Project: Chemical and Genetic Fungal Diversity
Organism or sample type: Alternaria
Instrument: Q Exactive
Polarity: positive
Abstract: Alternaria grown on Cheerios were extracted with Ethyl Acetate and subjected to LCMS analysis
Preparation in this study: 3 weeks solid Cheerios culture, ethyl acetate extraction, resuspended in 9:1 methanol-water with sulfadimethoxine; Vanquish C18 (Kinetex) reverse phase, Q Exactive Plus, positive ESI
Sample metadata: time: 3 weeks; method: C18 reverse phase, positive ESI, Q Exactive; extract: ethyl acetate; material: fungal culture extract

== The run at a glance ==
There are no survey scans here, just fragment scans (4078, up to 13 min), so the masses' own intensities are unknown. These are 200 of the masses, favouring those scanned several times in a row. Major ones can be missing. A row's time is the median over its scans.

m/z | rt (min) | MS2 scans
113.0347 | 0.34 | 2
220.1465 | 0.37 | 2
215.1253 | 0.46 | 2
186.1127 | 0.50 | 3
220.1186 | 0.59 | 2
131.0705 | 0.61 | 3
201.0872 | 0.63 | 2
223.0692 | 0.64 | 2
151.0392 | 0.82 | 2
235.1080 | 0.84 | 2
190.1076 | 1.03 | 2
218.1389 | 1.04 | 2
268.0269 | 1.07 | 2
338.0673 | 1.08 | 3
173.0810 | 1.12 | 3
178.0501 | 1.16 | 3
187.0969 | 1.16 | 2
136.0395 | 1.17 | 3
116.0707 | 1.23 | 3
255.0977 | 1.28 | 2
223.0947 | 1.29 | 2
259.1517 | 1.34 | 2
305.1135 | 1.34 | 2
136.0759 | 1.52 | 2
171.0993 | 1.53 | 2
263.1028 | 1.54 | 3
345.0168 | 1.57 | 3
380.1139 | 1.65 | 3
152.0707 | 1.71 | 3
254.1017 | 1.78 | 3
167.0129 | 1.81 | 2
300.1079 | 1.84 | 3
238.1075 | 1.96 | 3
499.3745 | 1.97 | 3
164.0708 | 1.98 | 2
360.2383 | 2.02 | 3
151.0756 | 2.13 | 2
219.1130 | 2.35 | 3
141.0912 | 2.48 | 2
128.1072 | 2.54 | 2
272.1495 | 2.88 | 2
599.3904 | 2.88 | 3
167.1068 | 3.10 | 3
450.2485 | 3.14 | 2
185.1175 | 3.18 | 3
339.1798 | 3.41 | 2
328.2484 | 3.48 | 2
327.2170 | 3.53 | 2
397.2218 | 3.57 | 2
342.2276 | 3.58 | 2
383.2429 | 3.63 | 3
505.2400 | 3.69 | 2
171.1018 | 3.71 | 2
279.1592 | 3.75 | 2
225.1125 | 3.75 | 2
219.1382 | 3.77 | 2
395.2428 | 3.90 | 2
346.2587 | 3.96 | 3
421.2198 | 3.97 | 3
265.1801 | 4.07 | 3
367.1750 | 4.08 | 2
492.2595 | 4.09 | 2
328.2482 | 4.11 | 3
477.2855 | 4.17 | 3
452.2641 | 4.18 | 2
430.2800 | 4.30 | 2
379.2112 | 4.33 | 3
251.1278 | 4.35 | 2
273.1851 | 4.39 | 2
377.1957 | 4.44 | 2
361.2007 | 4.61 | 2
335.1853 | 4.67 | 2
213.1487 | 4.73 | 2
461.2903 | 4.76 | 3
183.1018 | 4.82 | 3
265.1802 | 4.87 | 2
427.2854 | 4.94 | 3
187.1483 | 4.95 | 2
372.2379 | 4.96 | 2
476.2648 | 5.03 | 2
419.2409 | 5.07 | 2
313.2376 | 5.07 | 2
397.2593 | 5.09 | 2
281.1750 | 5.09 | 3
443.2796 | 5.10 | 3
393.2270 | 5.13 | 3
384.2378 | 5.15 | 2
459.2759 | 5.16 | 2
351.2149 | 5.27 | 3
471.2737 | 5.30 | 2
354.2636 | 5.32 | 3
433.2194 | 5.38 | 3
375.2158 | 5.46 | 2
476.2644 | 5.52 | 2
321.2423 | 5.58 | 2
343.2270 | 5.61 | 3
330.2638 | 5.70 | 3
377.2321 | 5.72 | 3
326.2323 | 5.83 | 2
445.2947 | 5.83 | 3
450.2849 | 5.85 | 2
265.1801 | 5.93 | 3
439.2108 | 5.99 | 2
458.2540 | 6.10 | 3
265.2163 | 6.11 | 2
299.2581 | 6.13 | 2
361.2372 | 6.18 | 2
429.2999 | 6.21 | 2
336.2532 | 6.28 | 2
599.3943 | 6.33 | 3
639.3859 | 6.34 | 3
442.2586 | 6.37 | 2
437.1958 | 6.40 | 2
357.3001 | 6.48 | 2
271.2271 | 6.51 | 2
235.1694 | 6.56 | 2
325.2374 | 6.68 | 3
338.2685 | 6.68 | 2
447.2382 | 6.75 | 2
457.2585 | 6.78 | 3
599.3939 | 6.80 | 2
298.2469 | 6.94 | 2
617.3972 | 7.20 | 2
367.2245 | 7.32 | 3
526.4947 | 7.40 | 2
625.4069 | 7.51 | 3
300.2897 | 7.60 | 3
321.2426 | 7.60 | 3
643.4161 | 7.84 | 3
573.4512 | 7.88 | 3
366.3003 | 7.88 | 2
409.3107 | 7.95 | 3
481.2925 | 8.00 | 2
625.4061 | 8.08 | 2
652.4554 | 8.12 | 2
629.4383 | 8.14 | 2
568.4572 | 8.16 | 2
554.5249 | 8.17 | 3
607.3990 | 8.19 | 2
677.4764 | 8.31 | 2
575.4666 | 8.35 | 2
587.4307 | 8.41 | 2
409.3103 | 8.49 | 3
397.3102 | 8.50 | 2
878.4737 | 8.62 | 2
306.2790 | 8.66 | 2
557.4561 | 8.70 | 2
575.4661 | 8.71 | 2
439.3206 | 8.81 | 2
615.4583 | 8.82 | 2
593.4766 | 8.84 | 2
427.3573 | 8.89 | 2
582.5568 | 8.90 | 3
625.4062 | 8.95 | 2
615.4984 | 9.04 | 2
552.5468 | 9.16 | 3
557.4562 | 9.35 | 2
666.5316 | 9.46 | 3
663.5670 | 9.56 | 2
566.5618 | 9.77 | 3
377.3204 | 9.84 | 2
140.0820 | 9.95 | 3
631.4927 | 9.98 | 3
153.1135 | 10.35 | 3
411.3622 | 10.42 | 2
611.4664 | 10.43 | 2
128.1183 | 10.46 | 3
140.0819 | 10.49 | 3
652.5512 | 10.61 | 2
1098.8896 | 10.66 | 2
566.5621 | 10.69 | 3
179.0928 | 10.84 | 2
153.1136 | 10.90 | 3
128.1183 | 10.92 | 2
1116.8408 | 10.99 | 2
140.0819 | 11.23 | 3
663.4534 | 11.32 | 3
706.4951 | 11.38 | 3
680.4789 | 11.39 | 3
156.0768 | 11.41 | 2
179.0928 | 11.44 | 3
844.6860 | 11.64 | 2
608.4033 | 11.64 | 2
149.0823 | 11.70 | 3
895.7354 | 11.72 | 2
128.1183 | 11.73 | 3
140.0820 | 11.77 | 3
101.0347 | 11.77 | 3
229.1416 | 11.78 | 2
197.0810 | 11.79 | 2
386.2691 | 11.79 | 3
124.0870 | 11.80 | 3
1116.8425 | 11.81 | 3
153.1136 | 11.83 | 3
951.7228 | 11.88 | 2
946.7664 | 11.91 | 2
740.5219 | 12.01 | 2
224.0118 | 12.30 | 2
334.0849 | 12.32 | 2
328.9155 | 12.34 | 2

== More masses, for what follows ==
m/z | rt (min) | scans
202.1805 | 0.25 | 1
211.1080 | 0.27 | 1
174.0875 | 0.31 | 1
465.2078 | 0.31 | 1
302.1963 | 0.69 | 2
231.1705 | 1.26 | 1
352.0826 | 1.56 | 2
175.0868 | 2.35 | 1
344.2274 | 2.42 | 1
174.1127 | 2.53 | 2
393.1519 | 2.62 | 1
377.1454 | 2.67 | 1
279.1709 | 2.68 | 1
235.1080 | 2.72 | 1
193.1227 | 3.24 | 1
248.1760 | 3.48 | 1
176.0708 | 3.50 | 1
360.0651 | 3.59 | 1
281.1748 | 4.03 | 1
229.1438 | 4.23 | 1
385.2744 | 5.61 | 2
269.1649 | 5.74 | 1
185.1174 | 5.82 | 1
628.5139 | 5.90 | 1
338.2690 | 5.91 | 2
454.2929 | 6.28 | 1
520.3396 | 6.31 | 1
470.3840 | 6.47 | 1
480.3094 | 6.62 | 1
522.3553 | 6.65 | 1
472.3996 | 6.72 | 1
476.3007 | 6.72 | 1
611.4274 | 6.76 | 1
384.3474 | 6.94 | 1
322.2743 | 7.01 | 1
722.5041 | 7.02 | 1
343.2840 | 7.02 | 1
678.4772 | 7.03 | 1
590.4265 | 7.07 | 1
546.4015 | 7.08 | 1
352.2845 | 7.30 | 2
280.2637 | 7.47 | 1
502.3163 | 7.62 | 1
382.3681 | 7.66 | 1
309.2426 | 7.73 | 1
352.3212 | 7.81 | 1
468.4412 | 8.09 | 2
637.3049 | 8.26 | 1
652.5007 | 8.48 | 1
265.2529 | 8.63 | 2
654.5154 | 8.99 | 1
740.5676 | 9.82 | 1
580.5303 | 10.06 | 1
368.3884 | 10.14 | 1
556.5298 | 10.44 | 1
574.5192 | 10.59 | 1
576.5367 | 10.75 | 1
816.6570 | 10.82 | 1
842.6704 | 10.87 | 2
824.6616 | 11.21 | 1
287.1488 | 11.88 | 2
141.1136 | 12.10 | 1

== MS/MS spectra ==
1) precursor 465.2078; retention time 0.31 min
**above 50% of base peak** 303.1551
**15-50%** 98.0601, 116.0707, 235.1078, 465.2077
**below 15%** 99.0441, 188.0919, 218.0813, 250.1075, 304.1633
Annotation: Tentatively COC1=C(NC(CCC(N)=O)COC2OC(CO)C(O)C(O)C2O)CC(O)(CO)CC1=O or a related isomer (C19H32N2O11, [M+H]+). Confidence 0.52.
Structure candidates for C19H32N2O11 [M+H]+, most likely first:
- COC1=C(NC(CCC(N)=O)COC2OC(CO)C(O)C(O)C2O)CC(O)(CO)CC1=O, p=0.26
- COC1=C(NC(CCC(N)=O)COC2C(CO)OC(O)C(O)C2O)CC(O)(CO)CC1=O, p=0.13
- other, p=0.61
Fragment ions:
- 98.0601: C5H8NO+
- 99.0441: C5H7O2+
- 116.0707: C5H10NO2+
- 188.0919: C8H14NO4+
- 218.0813: C12H12NO3+
- 235.1078: C12H15N2O3+
- 250.1075: C13H16NO4+
- 303.1551: C13H23N2O6+
- 465.2077: C19H33N2O11+ (precursor)

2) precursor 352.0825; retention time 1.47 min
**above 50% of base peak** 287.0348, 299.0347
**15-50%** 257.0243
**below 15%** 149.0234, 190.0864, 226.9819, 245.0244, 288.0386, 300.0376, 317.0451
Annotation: [M+NH4]+ of C13H16Cl2N2O4; best candidate, uncertain: CC(=O)Nc1ccc(C(O)C(CO)NC(=O)C(Cl)Cl)cc1. Confidence 0.65.
Structure candidates for C13H16Cl2N2O4 [M+NH4]+, most likely first:
- CC(=O)Nc1ccc(C(O)C(CO)NC(=O)C(Cl)Cl)cc1, p=0.65
- CC(=O)Nc1cccc(C(O)C(CO)NC(=O)C(Cl)Cl)c1 (in silico), p=0.03
- other, p=0.32
Fragment ions:
- 149.0234: C8H5O3+
- 190.0864: C11H12NO2+
- 245.0244: C10H11Cl2N2O+
- 257.0243: C11H11Cl2N2O+
- 287.0348: C12H13Cl2N2O2+
- 299.0347: C13H13Cl2N2O2+
- 317.0451: C13H15Cl2N2O3+

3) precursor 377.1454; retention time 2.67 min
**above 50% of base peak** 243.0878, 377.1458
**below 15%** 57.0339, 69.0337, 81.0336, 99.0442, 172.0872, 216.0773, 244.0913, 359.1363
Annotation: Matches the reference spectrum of Riboflavin. Formula C17H20N4O6, ion [M+H]+, structure c1(C)cc2nc3c(O)nc(=O)nc-3n(CC(O)C(O)C(O)CO)c2cc1C.
Fragment ions:
- 57.0339: C3H5O+
- 69.0337: C4H5O+
- 81.0336: C5H5O+
- 99.0442: C5H7O2+
- 172.0872: C10H10N3+
- 216.0773: C11H10N3O2+
- 243.0878: C12H11N4O2+
- 359.1363: C17H19N4O5+
- 377.1458: C17H21N4O6+ (precursor)

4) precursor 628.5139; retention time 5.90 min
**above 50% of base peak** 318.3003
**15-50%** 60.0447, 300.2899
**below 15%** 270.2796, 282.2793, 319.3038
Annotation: Tentatively the lipid Cer 36:2;O6 (C36H69NO7, [M+H]+). Confidence 0.60.
Fragment ions:
- 60.0447: C2H6NO+
- 282.2793: C18H36NO+
- 300.2899: C18H38NO2+
- 318.3003: C18H40NO3+

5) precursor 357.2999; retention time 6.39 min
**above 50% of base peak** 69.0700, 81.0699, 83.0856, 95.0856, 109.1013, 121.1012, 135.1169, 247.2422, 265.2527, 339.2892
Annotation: [M+H]+ of MG 18:1, C21H40O4; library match, given at the level the spectrum supports.
Fragment ions:
- 69.0700: C5H9+
- 81.0699: C6H9+
- 83.0856: C6H11+
- 95.0856: C7H11+
- 109.1013: C8H13+
- 135.1169: C10H15+
- 247.2422: C18H31+
- 265.2527: C18H33O+
- 339.2892: C21H39O3+

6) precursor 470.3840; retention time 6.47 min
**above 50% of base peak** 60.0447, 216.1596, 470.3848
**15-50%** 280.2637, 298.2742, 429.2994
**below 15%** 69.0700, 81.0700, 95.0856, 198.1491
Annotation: Tentatively the lipid Cer 27:2;O4 (C27H51NO5, [M+H]+). Confidence 0.58.
Fragment ions:
- 60.0447: C2H6NO+
- 69.0700: C5H9+
- 81.0700: C6H9+
- 95.0856: C7H11+
- 198.1491: C11H20NO2+
- 216.1596: C11H22NO3+
- 280.2637: C18H34NO+
- 298.2742: C18H36NO2+
- 470.3848: C27H52NO5+ (precursor)

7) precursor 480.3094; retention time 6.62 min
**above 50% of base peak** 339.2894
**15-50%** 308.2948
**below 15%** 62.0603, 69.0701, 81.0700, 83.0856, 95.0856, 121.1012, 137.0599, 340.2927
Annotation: lysophosphatidylethanolamine; LPE 18:1; C23H46NO7P; [M+H]+.
Fragment ions:
- 62.0603: C2H8NO+
- 69.0701: C5H9+
- 81.0700: C6H9+
- 83.0856: C6H11+
- 95.0856: C7H11+
- 137.0599: C8H9O2+
- 308.2948: C20H38NO+
- 339.2894: C21H39O3+

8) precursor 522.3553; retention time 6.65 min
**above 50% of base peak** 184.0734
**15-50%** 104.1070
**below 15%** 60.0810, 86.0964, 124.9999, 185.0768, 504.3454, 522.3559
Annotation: Level 3: LPC 18:1 | C26H52NO7P | [M+H]+.
Fragment ions:
- 86.0964: C5H12N+
- 104.1070: C5H14NO+
- 124.9999: C2H6O4P+
- 184.0734: C5H15NO4P+
- 522.3559: C26H53NO7P+ (precursor)

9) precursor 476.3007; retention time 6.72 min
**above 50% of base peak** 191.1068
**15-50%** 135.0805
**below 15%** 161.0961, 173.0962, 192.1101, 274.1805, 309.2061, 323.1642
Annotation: Likely CCCCOCCOCC(O)COc1ccc(C(C)(C)c2ccc(OCC3CO3)cc2)cc1 (C27H38O6, [M+NH4]+). Confidence 0.78.
Structure candidates for C27H38O6 [M+NH4]+, most likely first:
- CCCCOCCOCC(O)COc1ccc(C(C)(C)c2ccc(OCC3CO3)cc2)cc1, p=0.78
- other, p=0.22
Fragment ions:
- 135.0805: C9H11O+
- 173.0962: C12H13O+
- 191.1068: C12H15O2+
- 309.2061: C18H29O4+

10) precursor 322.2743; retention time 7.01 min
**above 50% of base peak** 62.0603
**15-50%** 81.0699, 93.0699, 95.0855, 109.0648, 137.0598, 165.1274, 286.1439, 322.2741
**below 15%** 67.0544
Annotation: N-acylethanolamine; NAE 18:3; C20H35NO2; [M+H]+.
Fragment ions:
- 62.0603: C2H8NO+
- 67.0544: C5H7+
- 81.0699: C6H9+
- 93.0699: C7H9+
- 95.0855: C7H11+
- 109.0648: C7H9O+
- 137.0598: C8H9O2+
- 165.1274: C11H17O+
- 322.2741: C20H36NO2+ (precursor)

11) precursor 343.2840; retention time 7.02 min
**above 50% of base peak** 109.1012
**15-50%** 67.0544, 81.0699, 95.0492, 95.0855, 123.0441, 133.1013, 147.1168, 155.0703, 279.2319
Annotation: Tentatively the lipid FA 18:1;O2 ethyl ester (C20H38O4, [M+H]+). Confidence 0.82.
Fragment ions:
- 67.0544: C5H7+
- 81.0699: C6H9+
- 95.0492: C6H7O+
- 95.0855: C7H11+
- 109.1012: C8H13+
- 123.0441: C7H7O2+
- 147.1168: C11H15+
- 155.0703: C8H11O3+
- 279.2319: C18H31O2+

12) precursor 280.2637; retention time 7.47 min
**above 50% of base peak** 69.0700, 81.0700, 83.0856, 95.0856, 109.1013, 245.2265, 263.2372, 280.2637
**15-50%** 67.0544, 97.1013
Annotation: Tentatively the lipid FA 18:2 amide (C18H33NO, [M+H]+). Confidence 0.66.
Fragment ions:
- 67.0544: C5H7+
- 69.0700: C5H9+
- 81.0700: C6H9+
- 83.0856: C6H11+
- 95.0856: C7H11+
- 97.1013: C7H13+
- 109.1013: C8H13+
- 245.2265: C18H29+
- 263.2372: C18H31O+
- 280.2637: C18H34NO+ (precursor)

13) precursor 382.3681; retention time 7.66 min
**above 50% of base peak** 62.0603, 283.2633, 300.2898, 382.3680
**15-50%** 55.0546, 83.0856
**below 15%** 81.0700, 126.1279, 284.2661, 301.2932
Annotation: Level 3: NAE 22:1 | C24H47NO2 | [M+H]+.
Fragment ions:
- 55.0546: C4H7+
- 62.0603: C2H8NO+
- 81.0700: C6H9+
- 83.0856: C6H11+
- 126.1279: C8H16N+
- 283.2633: C18H35O2+
- 300.2898: C18H38NO2+
- 382.3680: C24H48NO2+ (precursor)

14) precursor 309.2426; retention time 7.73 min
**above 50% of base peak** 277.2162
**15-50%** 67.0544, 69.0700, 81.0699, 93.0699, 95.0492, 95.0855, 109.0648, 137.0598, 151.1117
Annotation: Tentatively the lipid FA 18:3;O methyl ester (C19H32O3, [M+H]+). Confidence 0.62.
Fragment ions:
- 67.0544: C5H7+
- 69.0700: C5H9+
- 81.0699: C6H9+
- 93.0699: C7H9+
- 95.0492: C6H7O+
- 95.0855: C7H11+
- 109.0648: C7H9O+
- 137.0598: C8H9O2+
- 151.1117: C10H15O+
- 277.2162: C18H29O2+

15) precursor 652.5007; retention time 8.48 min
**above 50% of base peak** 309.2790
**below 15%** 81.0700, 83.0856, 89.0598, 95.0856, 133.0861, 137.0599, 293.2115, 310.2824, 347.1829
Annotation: Tentatively CCCCCCCCC=CCCCCCCCC(=O)OCCOCCOCCOCCOCCOCCOCCOCCO or a related isomer (C34H66O10, [M+NH4]+). Confidence 0.57.
Fragment ions:
- 81.0700: C6H9+
- 95.0856: C7H11+
- 293.2115: C18H29O3+
- 309.2790: C20H37O2+

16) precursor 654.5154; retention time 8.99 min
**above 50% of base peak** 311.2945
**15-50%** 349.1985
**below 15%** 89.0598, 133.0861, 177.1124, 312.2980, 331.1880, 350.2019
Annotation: Likely CCCCCCCCCCCCCCCCCC(=O)OCCOCCOCCOCCOCCOCCOCCOCCO or a close isomer (C34H68O10, [M+NH4]+). Confidence 0.72.
Fragment ions:
- 311.2945: C20H39O2+

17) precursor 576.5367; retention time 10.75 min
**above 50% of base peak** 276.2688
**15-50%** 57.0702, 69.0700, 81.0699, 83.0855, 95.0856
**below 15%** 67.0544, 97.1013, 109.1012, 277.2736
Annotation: Lipid Cer 37:3;O2 (C37H69NO3, [M+H]+); chains and positions are not fixed. Confidence 0.94.
Fragment ions:
- 57.0702: C4H9+
- 67.0544: C5H7+
- 69.0700: C5H9+
- 81.0699: C6H9+
- 83.0855: C6H11+
- 95.0856: C7H11+
- 97.1013: C7H13+
- 109.1012: C8H13+
- 276.2688: C19H34N+

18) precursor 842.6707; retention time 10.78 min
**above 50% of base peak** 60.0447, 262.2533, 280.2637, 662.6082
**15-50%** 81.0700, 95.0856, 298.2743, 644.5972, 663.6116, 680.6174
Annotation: Likely the lipid HexCer 42:2;O4 (C48H91NO10, [M+H]+). Confidence 0.72.
Fragment ions:
- 60.0447: C2H6NO+
- 81.0700: C6H9+
- 95.0856: C7H11+
- 262.2533: C18H32N+
- 280.2637: C18H34NO+
- 298.2743: C18H36NO2+
- 644.5972: C42H78NO3+
- 662.6082: C42H80NO4+
- 680.6174: C42H82NO5+

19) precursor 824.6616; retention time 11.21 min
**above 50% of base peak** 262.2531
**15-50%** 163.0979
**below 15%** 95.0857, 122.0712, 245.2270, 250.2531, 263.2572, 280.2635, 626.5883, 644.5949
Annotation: Tentatively the lipid HexCer 42:3;O3 (C48H89NO9, [M+H]+). Confidence 0.55.
Fragment ions:
- 95.0857: C7H11+
- 245.2270: C18H29+
- 250.2531: C17H32N+
- 262.2531: C18H32N+
- 280.2635: C18H34NO+
- 626.5883: C42H76NO2+

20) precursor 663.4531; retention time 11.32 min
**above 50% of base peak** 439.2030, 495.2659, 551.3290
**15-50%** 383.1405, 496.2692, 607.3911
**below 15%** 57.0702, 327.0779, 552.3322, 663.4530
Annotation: Putatively Tris(2,4-di-tert-butylphenyl)phosphate (C42H63O4P, [M+H]+): CC(C)(C)c1ccc(OP(=O)(Oc2ccc(C(C)(C)C)cc2C(C)(C)C)Oc2ccc(C(C)(C)C)cc2C(C)(C)C)c(C(C)(C)C)c1.
Fragment ions:
- 327.0779: C18H16O4P+
- 383.1405: C22H24O4P+
- 439.2030: C26H32O4P+
- 495.2659: C30H40O4P+
- 551.3290: C34H48O4P+
- 607.3911: C38H56O4P+
- 663.4530: C42H64O4P+ (precursor)

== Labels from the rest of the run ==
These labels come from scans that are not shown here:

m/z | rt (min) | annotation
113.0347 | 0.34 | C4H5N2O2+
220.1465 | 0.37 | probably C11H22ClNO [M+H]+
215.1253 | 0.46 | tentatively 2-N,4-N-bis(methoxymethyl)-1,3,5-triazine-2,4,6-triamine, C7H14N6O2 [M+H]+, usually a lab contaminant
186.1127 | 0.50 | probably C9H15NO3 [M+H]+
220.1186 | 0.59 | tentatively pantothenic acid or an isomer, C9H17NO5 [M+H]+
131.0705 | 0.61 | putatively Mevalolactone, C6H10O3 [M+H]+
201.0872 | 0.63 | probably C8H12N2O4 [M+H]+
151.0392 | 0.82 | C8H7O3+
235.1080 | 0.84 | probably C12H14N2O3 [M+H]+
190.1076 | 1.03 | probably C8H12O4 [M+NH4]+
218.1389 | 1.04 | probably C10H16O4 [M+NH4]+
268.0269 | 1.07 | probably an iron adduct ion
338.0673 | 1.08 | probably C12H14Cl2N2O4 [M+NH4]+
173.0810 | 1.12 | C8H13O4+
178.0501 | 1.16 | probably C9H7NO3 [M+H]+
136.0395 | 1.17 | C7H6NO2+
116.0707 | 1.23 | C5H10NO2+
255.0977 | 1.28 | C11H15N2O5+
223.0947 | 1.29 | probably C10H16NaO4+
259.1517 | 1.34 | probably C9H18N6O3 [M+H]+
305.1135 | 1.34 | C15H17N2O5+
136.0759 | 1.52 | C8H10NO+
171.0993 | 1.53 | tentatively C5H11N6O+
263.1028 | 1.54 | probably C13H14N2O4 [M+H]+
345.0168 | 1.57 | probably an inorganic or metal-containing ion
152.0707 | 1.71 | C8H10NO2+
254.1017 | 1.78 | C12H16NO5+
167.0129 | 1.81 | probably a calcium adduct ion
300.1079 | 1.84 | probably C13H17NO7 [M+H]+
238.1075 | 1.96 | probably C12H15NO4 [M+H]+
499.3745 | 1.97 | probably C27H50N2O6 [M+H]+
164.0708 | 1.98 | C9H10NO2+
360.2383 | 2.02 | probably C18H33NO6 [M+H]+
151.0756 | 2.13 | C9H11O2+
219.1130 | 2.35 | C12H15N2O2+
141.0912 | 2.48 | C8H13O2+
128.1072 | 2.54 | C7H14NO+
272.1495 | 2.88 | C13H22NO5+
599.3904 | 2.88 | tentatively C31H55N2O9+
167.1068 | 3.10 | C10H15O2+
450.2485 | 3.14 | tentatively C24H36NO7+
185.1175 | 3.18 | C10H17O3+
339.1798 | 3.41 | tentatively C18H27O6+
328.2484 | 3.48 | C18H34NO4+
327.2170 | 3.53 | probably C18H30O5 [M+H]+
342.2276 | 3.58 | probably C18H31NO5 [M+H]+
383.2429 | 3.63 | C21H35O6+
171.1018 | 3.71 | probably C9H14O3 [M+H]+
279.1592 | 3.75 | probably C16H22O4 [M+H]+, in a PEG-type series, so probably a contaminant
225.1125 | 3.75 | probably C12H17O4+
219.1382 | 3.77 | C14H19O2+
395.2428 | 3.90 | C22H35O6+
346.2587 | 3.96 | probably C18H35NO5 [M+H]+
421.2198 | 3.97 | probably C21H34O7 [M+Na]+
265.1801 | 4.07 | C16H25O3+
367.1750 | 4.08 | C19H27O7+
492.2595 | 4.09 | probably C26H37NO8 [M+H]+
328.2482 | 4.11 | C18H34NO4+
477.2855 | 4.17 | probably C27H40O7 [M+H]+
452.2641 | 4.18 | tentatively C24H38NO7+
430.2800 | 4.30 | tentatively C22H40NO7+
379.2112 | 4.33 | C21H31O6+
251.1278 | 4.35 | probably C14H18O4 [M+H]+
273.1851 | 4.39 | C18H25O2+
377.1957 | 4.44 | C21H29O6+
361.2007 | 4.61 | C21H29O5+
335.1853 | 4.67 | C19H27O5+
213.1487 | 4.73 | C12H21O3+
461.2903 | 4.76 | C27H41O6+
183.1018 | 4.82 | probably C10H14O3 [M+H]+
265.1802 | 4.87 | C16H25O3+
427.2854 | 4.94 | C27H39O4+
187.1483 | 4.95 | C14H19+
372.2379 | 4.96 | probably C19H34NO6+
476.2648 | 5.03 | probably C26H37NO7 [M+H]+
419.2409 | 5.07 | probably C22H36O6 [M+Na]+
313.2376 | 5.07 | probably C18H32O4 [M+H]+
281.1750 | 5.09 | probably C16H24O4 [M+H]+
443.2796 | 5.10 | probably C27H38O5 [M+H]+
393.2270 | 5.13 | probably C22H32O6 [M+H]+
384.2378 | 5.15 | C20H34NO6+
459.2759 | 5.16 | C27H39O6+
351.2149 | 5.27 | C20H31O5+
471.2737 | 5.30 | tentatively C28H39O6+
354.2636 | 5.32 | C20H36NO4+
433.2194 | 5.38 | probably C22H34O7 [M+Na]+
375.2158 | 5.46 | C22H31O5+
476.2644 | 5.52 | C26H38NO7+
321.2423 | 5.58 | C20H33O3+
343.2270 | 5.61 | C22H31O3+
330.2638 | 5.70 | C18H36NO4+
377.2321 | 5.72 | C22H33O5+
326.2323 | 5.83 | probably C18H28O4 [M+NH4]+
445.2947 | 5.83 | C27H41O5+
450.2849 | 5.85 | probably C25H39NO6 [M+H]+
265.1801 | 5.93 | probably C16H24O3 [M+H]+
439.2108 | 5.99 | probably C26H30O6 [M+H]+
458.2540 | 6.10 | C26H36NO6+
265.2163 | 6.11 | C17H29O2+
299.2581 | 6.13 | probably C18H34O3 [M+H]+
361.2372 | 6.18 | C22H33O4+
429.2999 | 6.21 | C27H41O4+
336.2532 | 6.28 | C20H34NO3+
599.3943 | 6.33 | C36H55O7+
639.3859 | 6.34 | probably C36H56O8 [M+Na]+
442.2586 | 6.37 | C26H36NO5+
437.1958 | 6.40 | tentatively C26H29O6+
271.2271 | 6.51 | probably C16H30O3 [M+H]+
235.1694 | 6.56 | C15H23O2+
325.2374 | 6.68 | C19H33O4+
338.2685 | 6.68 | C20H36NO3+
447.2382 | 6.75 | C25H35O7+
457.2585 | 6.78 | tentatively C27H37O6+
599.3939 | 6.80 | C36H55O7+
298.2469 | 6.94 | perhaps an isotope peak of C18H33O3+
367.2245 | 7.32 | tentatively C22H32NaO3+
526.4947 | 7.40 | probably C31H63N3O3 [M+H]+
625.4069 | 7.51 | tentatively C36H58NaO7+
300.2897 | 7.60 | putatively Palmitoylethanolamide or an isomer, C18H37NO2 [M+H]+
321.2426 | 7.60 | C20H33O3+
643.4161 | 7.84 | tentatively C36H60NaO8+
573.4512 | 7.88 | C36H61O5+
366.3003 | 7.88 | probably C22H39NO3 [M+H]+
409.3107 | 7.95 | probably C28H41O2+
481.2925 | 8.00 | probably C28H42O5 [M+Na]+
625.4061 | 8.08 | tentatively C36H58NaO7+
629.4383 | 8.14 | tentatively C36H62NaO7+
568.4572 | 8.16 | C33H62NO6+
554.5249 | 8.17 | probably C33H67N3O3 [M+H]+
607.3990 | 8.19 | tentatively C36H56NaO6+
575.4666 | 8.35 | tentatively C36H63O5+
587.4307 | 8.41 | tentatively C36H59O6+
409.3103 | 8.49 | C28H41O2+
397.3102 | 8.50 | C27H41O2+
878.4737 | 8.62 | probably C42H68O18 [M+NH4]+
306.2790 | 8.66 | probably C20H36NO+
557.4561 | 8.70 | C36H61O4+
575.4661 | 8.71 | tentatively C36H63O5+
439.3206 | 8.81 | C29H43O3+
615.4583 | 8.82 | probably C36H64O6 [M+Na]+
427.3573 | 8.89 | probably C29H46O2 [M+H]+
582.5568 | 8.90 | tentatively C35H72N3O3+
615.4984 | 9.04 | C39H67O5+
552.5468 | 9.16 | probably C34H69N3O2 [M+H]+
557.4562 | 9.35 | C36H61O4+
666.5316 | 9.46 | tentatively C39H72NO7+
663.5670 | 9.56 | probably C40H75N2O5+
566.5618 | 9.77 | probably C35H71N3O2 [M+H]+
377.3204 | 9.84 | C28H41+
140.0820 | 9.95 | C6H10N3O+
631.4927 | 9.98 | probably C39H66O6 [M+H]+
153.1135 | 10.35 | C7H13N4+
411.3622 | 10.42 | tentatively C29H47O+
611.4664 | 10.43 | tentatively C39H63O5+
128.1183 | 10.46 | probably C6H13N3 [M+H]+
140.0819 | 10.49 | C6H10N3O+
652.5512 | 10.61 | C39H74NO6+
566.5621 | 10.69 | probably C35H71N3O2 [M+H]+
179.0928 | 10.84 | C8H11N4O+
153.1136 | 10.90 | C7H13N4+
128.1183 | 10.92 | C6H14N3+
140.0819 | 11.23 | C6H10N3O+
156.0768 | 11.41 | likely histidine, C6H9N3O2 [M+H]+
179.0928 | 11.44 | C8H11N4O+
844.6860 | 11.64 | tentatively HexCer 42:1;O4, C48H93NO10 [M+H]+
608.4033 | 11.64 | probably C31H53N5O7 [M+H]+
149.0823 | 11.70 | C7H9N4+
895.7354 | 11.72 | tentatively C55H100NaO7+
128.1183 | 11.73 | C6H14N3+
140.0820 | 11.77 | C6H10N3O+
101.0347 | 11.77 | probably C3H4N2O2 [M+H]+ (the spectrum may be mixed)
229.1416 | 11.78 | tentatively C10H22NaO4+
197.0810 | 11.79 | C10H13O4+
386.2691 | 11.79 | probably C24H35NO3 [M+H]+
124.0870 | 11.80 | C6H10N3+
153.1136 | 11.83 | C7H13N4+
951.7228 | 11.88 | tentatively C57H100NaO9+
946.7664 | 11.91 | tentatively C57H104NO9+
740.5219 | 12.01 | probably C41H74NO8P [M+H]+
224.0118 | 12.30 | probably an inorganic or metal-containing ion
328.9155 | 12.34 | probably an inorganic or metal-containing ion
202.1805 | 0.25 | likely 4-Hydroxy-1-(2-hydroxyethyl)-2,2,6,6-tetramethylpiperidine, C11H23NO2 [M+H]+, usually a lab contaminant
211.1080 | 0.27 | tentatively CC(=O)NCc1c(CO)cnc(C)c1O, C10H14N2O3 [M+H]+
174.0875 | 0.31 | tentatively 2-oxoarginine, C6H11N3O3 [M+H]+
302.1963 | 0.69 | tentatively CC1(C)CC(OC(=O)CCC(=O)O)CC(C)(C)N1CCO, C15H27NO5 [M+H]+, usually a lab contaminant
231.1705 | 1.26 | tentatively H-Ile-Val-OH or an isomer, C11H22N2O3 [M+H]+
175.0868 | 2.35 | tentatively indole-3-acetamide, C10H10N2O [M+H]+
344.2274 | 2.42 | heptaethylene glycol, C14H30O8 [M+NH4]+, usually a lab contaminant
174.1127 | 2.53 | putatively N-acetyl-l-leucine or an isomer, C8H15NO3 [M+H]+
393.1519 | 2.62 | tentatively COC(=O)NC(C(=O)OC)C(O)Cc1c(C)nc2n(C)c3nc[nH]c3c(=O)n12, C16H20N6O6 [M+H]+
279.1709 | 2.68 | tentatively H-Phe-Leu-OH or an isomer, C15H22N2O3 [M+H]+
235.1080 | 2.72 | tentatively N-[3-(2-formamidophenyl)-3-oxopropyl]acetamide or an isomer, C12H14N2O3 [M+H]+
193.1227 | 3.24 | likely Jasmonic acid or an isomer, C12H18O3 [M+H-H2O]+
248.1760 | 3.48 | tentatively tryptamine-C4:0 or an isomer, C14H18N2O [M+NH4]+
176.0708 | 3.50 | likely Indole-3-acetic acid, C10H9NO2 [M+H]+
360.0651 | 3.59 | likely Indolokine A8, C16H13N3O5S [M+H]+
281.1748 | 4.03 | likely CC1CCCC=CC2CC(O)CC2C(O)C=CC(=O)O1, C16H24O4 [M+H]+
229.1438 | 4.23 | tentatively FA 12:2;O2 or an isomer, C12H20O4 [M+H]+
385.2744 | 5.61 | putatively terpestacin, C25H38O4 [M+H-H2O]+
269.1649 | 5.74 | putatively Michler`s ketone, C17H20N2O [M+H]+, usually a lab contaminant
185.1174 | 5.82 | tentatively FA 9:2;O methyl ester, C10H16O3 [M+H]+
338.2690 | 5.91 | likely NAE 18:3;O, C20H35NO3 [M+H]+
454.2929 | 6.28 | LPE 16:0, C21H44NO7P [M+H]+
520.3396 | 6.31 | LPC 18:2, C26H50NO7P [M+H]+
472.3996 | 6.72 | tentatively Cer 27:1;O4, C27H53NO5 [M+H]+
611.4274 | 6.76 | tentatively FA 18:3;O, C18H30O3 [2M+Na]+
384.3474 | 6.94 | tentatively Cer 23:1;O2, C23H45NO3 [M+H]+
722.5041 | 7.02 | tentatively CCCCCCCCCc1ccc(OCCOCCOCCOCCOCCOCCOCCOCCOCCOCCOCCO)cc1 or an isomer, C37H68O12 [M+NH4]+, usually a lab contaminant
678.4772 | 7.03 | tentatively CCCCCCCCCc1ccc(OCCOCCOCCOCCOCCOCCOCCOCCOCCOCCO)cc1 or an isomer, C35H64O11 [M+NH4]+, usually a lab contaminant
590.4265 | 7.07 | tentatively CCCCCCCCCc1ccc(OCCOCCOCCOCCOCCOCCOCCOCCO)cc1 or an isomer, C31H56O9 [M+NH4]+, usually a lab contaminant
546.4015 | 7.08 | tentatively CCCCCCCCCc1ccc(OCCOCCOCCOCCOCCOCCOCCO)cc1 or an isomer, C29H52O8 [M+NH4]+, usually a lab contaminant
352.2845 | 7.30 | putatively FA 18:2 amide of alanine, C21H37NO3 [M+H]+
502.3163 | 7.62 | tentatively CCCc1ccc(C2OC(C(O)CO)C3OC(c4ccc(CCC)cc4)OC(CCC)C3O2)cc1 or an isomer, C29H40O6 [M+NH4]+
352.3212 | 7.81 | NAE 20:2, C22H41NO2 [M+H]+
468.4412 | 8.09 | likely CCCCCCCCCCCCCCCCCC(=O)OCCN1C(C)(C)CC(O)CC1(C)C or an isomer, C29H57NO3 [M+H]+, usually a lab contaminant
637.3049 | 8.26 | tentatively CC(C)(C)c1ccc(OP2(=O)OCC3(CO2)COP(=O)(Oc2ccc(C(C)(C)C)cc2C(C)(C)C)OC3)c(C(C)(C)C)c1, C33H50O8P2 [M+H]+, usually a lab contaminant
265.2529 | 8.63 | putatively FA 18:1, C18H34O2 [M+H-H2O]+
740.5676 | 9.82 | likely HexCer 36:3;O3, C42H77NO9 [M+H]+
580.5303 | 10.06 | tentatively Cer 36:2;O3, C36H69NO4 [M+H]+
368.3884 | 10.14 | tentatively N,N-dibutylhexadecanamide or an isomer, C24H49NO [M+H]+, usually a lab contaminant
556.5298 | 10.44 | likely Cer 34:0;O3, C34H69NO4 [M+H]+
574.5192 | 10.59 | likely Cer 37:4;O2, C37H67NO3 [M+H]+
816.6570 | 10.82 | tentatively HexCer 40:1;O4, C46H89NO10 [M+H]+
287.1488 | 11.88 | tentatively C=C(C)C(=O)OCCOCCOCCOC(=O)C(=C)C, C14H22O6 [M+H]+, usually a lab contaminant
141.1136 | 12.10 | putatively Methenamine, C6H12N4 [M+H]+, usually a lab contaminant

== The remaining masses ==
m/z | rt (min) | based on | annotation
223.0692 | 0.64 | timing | probably [M+Na]+ of the molecule that gives 201.0872 (C8H12N2O4)
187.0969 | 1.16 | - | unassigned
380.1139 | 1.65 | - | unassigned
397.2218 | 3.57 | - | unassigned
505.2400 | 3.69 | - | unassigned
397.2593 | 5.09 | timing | probably [M+H]+ of the molecule that gives 419.2409 (C22H36O6)
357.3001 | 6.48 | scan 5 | putatively MG 18:1, C21H40O4 [M+H]+
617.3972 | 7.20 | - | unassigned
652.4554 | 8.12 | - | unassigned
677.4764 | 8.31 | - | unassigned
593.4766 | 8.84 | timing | probably [M+H]+ of the molecule that gives 615.4583 (C36H64O6)
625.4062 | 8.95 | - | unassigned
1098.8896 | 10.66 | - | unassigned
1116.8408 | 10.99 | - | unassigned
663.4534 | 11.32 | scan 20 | putatively Tris(2,4-di-tert-butylphenyl)phosphate, C42H63O4P [M+H]+, usually a lab contaminant
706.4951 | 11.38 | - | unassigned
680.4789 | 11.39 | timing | probably [M+NH4]+ of the molecule that gives 663.4534 (putatively Tris(2,4-di-tert-butylphenyl)phosphate), usually a lab contaminant
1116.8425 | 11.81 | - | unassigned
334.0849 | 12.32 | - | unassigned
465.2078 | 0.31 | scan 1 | tentatively COC1=C(NC(CCC(N)=O)COC2OC(CO)C(O)C(O)C2O)CC(O)(CO)CC1=O or an isomer, C19H32N2O11 [M+H]+
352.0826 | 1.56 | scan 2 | tentatively CC(=O)Nc1ccc(C(O)C(CO)NC(=O)C(Cl)Cl)cc1, C13H16Cl2N2O4 [M+NH4]+
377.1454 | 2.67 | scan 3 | putatively Riboflavin, C17H20N4O6 [M+H]+
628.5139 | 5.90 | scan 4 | tentatively Cer 36:2;O6, C36H69NO7 [M+H]+
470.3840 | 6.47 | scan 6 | tentatively Cer 27:2;O4, C27H51NO5 [M+H]+
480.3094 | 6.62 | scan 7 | LPE 18:1, C23H46NO7P [M+H]+
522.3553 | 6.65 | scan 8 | LPC 18:1, C26H52NO7P [M+H]+
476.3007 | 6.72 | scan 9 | likely CCCCOCCOCC(O)COc1ccc(C(C)(C)c2ccc(OCC3CO3)cc2)cc1, C27H38O6 [M+NH4]+, usually a lab contaminant
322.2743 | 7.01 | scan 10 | NAE 18:3, C20H35NO2 [M+H]+
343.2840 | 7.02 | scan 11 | tentatively FA 18:1;O2 ethyl ester, C20H38O4 [M+H]+
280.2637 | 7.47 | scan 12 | tentatively FA 18:2 amide, C18H33NO [M+H]+
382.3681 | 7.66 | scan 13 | NAE 22:1, C24H47NO2 [M+H]+
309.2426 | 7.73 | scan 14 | tentatively FA 18:3;O methyl ester, C19H32O3 [M+H]+
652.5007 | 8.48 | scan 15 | tentatively CCCCCCCCC=CCCCCCCCC(=O)OCCOCCOCCOCCOCCOCCOCCOCCO or an isomer, C34H66O10 [M+NH4]+, usually a lab contaminant
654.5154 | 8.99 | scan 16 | likely CCCCCCCCCCCCCCCCCC(=O)OCCOCCOCCOCCOCCOCCOCCOCCO or an isomer, C34H68O10 [M+NH4]+, usually a lab contaminant
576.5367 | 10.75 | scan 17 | Cer 37:3;O2, C37H69NO3 [M+H]+
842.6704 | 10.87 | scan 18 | likely HexCer 42:2;O4, C48H91NO10 [M+H]+
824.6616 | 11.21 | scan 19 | tentatively HexCer 42:3;O3, C48H89NO9 [M+H]+

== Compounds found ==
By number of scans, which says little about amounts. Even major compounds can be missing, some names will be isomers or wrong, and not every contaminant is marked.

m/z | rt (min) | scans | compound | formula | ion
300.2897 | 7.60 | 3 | putatively Palmitoylethanolamide or an isomer | C18H37NO2 | [M+H]+
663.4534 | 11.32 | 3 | putatively Tris(2,4-di-tert-butylphenyl)phosphate, usually a lab contaminant | C42H63O4P | [M+H]+
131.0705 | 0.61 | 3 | putatively Mevalolactone | C6H10O3 | [M+H]+
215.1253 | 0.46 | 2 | tentatively 2-N,4-N-bis(methoxymethyl)-1,3,5-triazine-2,4,6-triamine, usually a lab contaminant | C7H14N6O2 | [M+H]+
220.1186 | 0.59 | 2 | tentatively pantothenic acid or an isomer | C9H17NO5 | [M+H]+
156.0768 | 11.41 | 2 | likely histidine | C6H9N3O2 | [M+H]+
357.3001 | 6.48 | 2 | putatively MG 18:1 | C21H40O4 | [M+H]+
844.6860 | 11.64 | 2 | tentatively HexCer 42:1;O4 | C48H93NO10 | [M+H]+
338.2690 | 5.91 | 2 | likely NAE 18:3;O | C20H35NO3 | [M+H]+
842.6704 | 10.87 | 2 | likely HexCer 42:2;O4 | C48H91NO10 | [M+H]+
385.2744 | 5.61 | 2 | putatively terpestacin | C25H38O4 | [M+H-H2O]+
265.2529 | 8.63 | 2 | putatively FA 18:1 | C18H34O2 | [M+H-H2O]+
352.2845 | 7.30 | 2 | putatively FA 18:2 amide of alanine | C21H37NO3 | [M+H]+
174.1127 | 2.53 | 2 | putatively N-acetyl-l-leucine or an isomer | C8H15NO3 | [M+H]+
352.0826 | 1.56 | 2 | tentatively CC(=O)Nc1ccc(C(O)C(CO)NC(=O)C(Cl)Cl)cc1 | C13H16Cl2N2O4 | [M+NH4]+
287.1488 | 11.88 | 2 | tentatively C=C(C)C(=O)OCCOCCOCCOC(=O)C(=C)C, usually a lab contaminant | C14H22O6 | [M+H]+
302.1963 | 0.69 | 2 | tentatively CC1(C)CC(OC(=O)CCC(=O)O)CC(C)(C)N1CCO, usually a lab contaminant | C15H27NO5 | [M+H]+
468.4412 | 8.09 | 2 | likely CCCCCCCCCCCCCCCCCC(=O)OCCN1C(C)(C)CC(O)CC1(C)C or an isomer, usually a lab contaminant | C29H57NO3 | [M+H]+
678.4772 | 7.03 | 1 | tentatively CCCCCCCCCc1ccc(OCCOCCOCCOCCOCCOCCOCCOCCOCCOCCO)cc1 or an isomer, usually a lab contaminant | C35H64O11 | [M+NH4]+
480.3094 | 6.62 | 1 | LPE 18:1 | C23H46NO7P | [M+H]+
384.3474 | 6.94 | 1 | tentatively Cer 23:1;O2 | C23H45NO3 | [M+H]+
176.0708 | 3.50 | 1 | likely Indole-3-acetic acid | C10H9NO2 | [M+H]+
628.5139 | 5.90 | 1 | tentatively Cer 36:2;O6 | C36H69NO7 | [M+H]+
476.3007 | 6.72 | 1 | likely CCCCOCCOCC(O)COc1ccc(C(C)(C)c2ccc(OCC3CO3)cc2)cc1, usually a lab contaminant | C27H38O6 | [M+NH4]+
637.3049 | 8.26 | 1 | tentatively CC(C)(C)c1ccc(OP2(=O)OCC3(CO2)COP(=O)(Oc2ccc(C(C)(C)C)cc2C(C)(C)C)OC3)c(C(C)(C)C)c1, usually a lab contaminant | C33H50O8P2 | [M+H]+
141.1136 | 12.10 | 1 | putatively Methenamine, usually a lab contaminant | C6H12N4 | [M+H]+
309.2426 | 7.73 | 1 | tentatively FA 18:3;O methyl ester | C19H32O3 | [M+H]+
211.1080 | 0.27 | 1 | tentatively CC(=O)NCc1c(CO)cnc(C)c1O | C10H14N2O3 | [M+H]+
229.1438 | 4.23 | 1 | tentatively FA 12:2;O2 or an isomer | C12H20O4 | [M+H]+
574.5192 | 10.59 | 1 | likely Cer 37:4;O2 | C37H67NO3 | [M+H]+
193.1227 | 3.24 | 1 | likely Jasmonic acid or an isomer | C12H18O3 | [M+H-H2O]+
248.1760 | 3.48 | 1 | tentatively tryptamine-C4:0 or an isomer | C14H18N2O | [M+NH4]+
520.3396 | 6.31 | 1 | LPC 18:2 | C26H50NO7P | [M+H]+
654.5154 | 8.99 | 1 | likely CCCCCCCCCCCCCCCCCC(=O)OCCOCCOCCOCCOCCOCCOCCOCCO or an isomer, usually a lab contaminant | C34H68O10 | [M+NH4]+
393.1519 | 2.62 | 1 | tentatively COC(=O)NC(C(=O)OC)C(O)Cc1c(C)nc2n(C)c3nc[nH]c3c(=O)n12 | C16H20N6O6 | [M+H]+
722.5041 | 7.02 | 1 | tentatively CCCCCCCCCc1ccc(OCCOCCOCCOCCOCCOCCOCCOCCOCCOCCOCCO)cc1 or an isomer, usually a lab contaminant | C37H68O12 | [M+NH4]+
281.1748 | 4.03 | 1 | likely CC1CCCC=CC2CC(O)CC2C(O)C=CC(=O)O1 | C16H24O4 | [M+H]+
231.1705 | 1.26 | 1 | tentatively H-Ile-Val-OH or an isomer | C11H22N2O3 | [M+H]+
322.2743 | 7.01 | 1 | NAE 18:3 | C20H35NO2 | [M+H]+
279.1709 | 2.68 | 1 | tentatively H-Phe-Leu-OH or an isomer | C15H22N2O3 | [M+H]+
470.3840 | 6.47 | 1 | tentatively Cer 27:2;O4 | C27H51NO5 | [M+H]+
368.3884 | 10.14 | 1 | tentatively N,N-dibutylhexadecanamide or an isomer, usually a lab contaminant | C24H49NO | [M+H]+
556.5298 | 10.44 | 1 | likely Cer 34:0;O3 | C34H69NO4 | [M+H]+
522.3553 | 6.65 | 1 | LPC 18:1 | C26H52NO7P | [M+H]+
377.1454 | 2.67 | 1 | putatively Riboflavin | C17H20N4O6 | [M+H]+
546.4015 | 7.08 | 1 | tentatively CCCCCCCCCc1ccc(OCCOCCOCCOCCOCCOCCOCCO)cc1 or an isomer, usually a lab contaminant | C29H52O8 | [M+NH4]+
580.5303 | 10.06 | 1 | tentatively Cer 36:2;O3 | C36H69NO4 | [M+H]+
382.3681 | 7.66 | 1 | NAE 22:1 | C24H47NO2 | [M+H]+
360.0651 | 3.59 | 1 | likely Indolokine A8 | C16H13N3O5S | [M+H]+
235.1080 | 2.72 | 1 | tentatively N-[3-(2-formamidophenyl)-3-oxopropyl]acetamide or an isomer | C12H14N2O3 | [M+H]+
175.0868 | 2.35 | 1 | tentatively indole-3-acetamide | C10H10N2O | [M+H]+
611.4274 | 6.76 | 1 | tentatively FA 18:3;O | C18H30O3 | [2M+Na]+
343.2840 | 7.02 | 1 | tentatively FA 18:1;O2 ethyl ester | C20H38O4 | [M+H]+
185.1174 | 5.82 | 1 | tentatively FA 9:2;O methyl ester | C10H16O3 | [M+H]+
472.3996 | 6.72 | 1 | tentatively Cer 27:1;O4 | C27H53NO5 | [M+H]+
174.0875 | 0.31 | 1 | tentatively 2-oxoarginine | C6H11N3O3 | [M+H]+
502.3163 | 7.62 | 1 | tentatively CCCc1ccc(C2OC(C(O)CO)C3OC(c4ccc(CCC)cc4)OC(CCC)C3O2)cc1 or an isomer | C29H40O6 | [M+NH4]+
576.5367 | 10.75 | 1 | Cer 37:3;O2 | C37H69NO3 | [M+H]+
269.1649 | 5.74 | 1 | putatively Michler`s ketone, usually a lab contaminant | C17H20N2O | [M+H]+
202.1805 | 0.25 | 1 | likely 4-Hydroxy-1-(2-hydroxyethyl)-2,2,6,6-tetramethylpiperidine, usually a lab contaminant | C11H23NO2 | [M+H]+
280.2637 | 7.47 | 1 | tentatively FA 18:2 amide | C18H33NO | [M+H]+
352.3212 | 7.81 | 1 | NAE 20:2 | C22H41NO2 | [M+H]+
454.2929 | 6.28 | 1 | LPE 16:0 | C21H44NO7P | [M+H]+
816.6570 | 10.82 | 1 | tentatively HexCer 40:1;O4 | C46H89NO10 | [M+H]+
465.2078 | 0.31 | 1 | tentatively COC1=C(NC(CCC(N)=O)COC2OC(CO)C(O)C(O)C2O)CC(O)(CO)CC1=O or an isomer | C19H32N2O11 | [M+H]+
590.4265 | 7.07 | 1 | tentatively CCCCCCCCCc1ccc(OCCOCCOCCOCCOCCOCCOCCOCCO)cc1 or an isomer, usually a lab contaminant | C31H56O9 | [M+NH4]+
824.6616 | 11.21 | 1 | tentatively HexCer 42:3;O3 | C48H89NO9 | [M+H]+
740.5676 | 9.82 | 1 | likely HexCer 36:3;O3 | C42H77NO9 | [M+H]+
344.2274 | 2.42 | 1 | heptaethylene glycol, usually a lab contaminant | C14H30O8 | [M+NH4]+
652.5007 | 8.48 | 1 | tentatively CCCCCCCCC=CCCCCCCCC(=O)OCCOCCOCCOCCOCCOCCOCCOCCO or an isomer, usually a lab contaminant | C34H66O10 | [M+NH4]+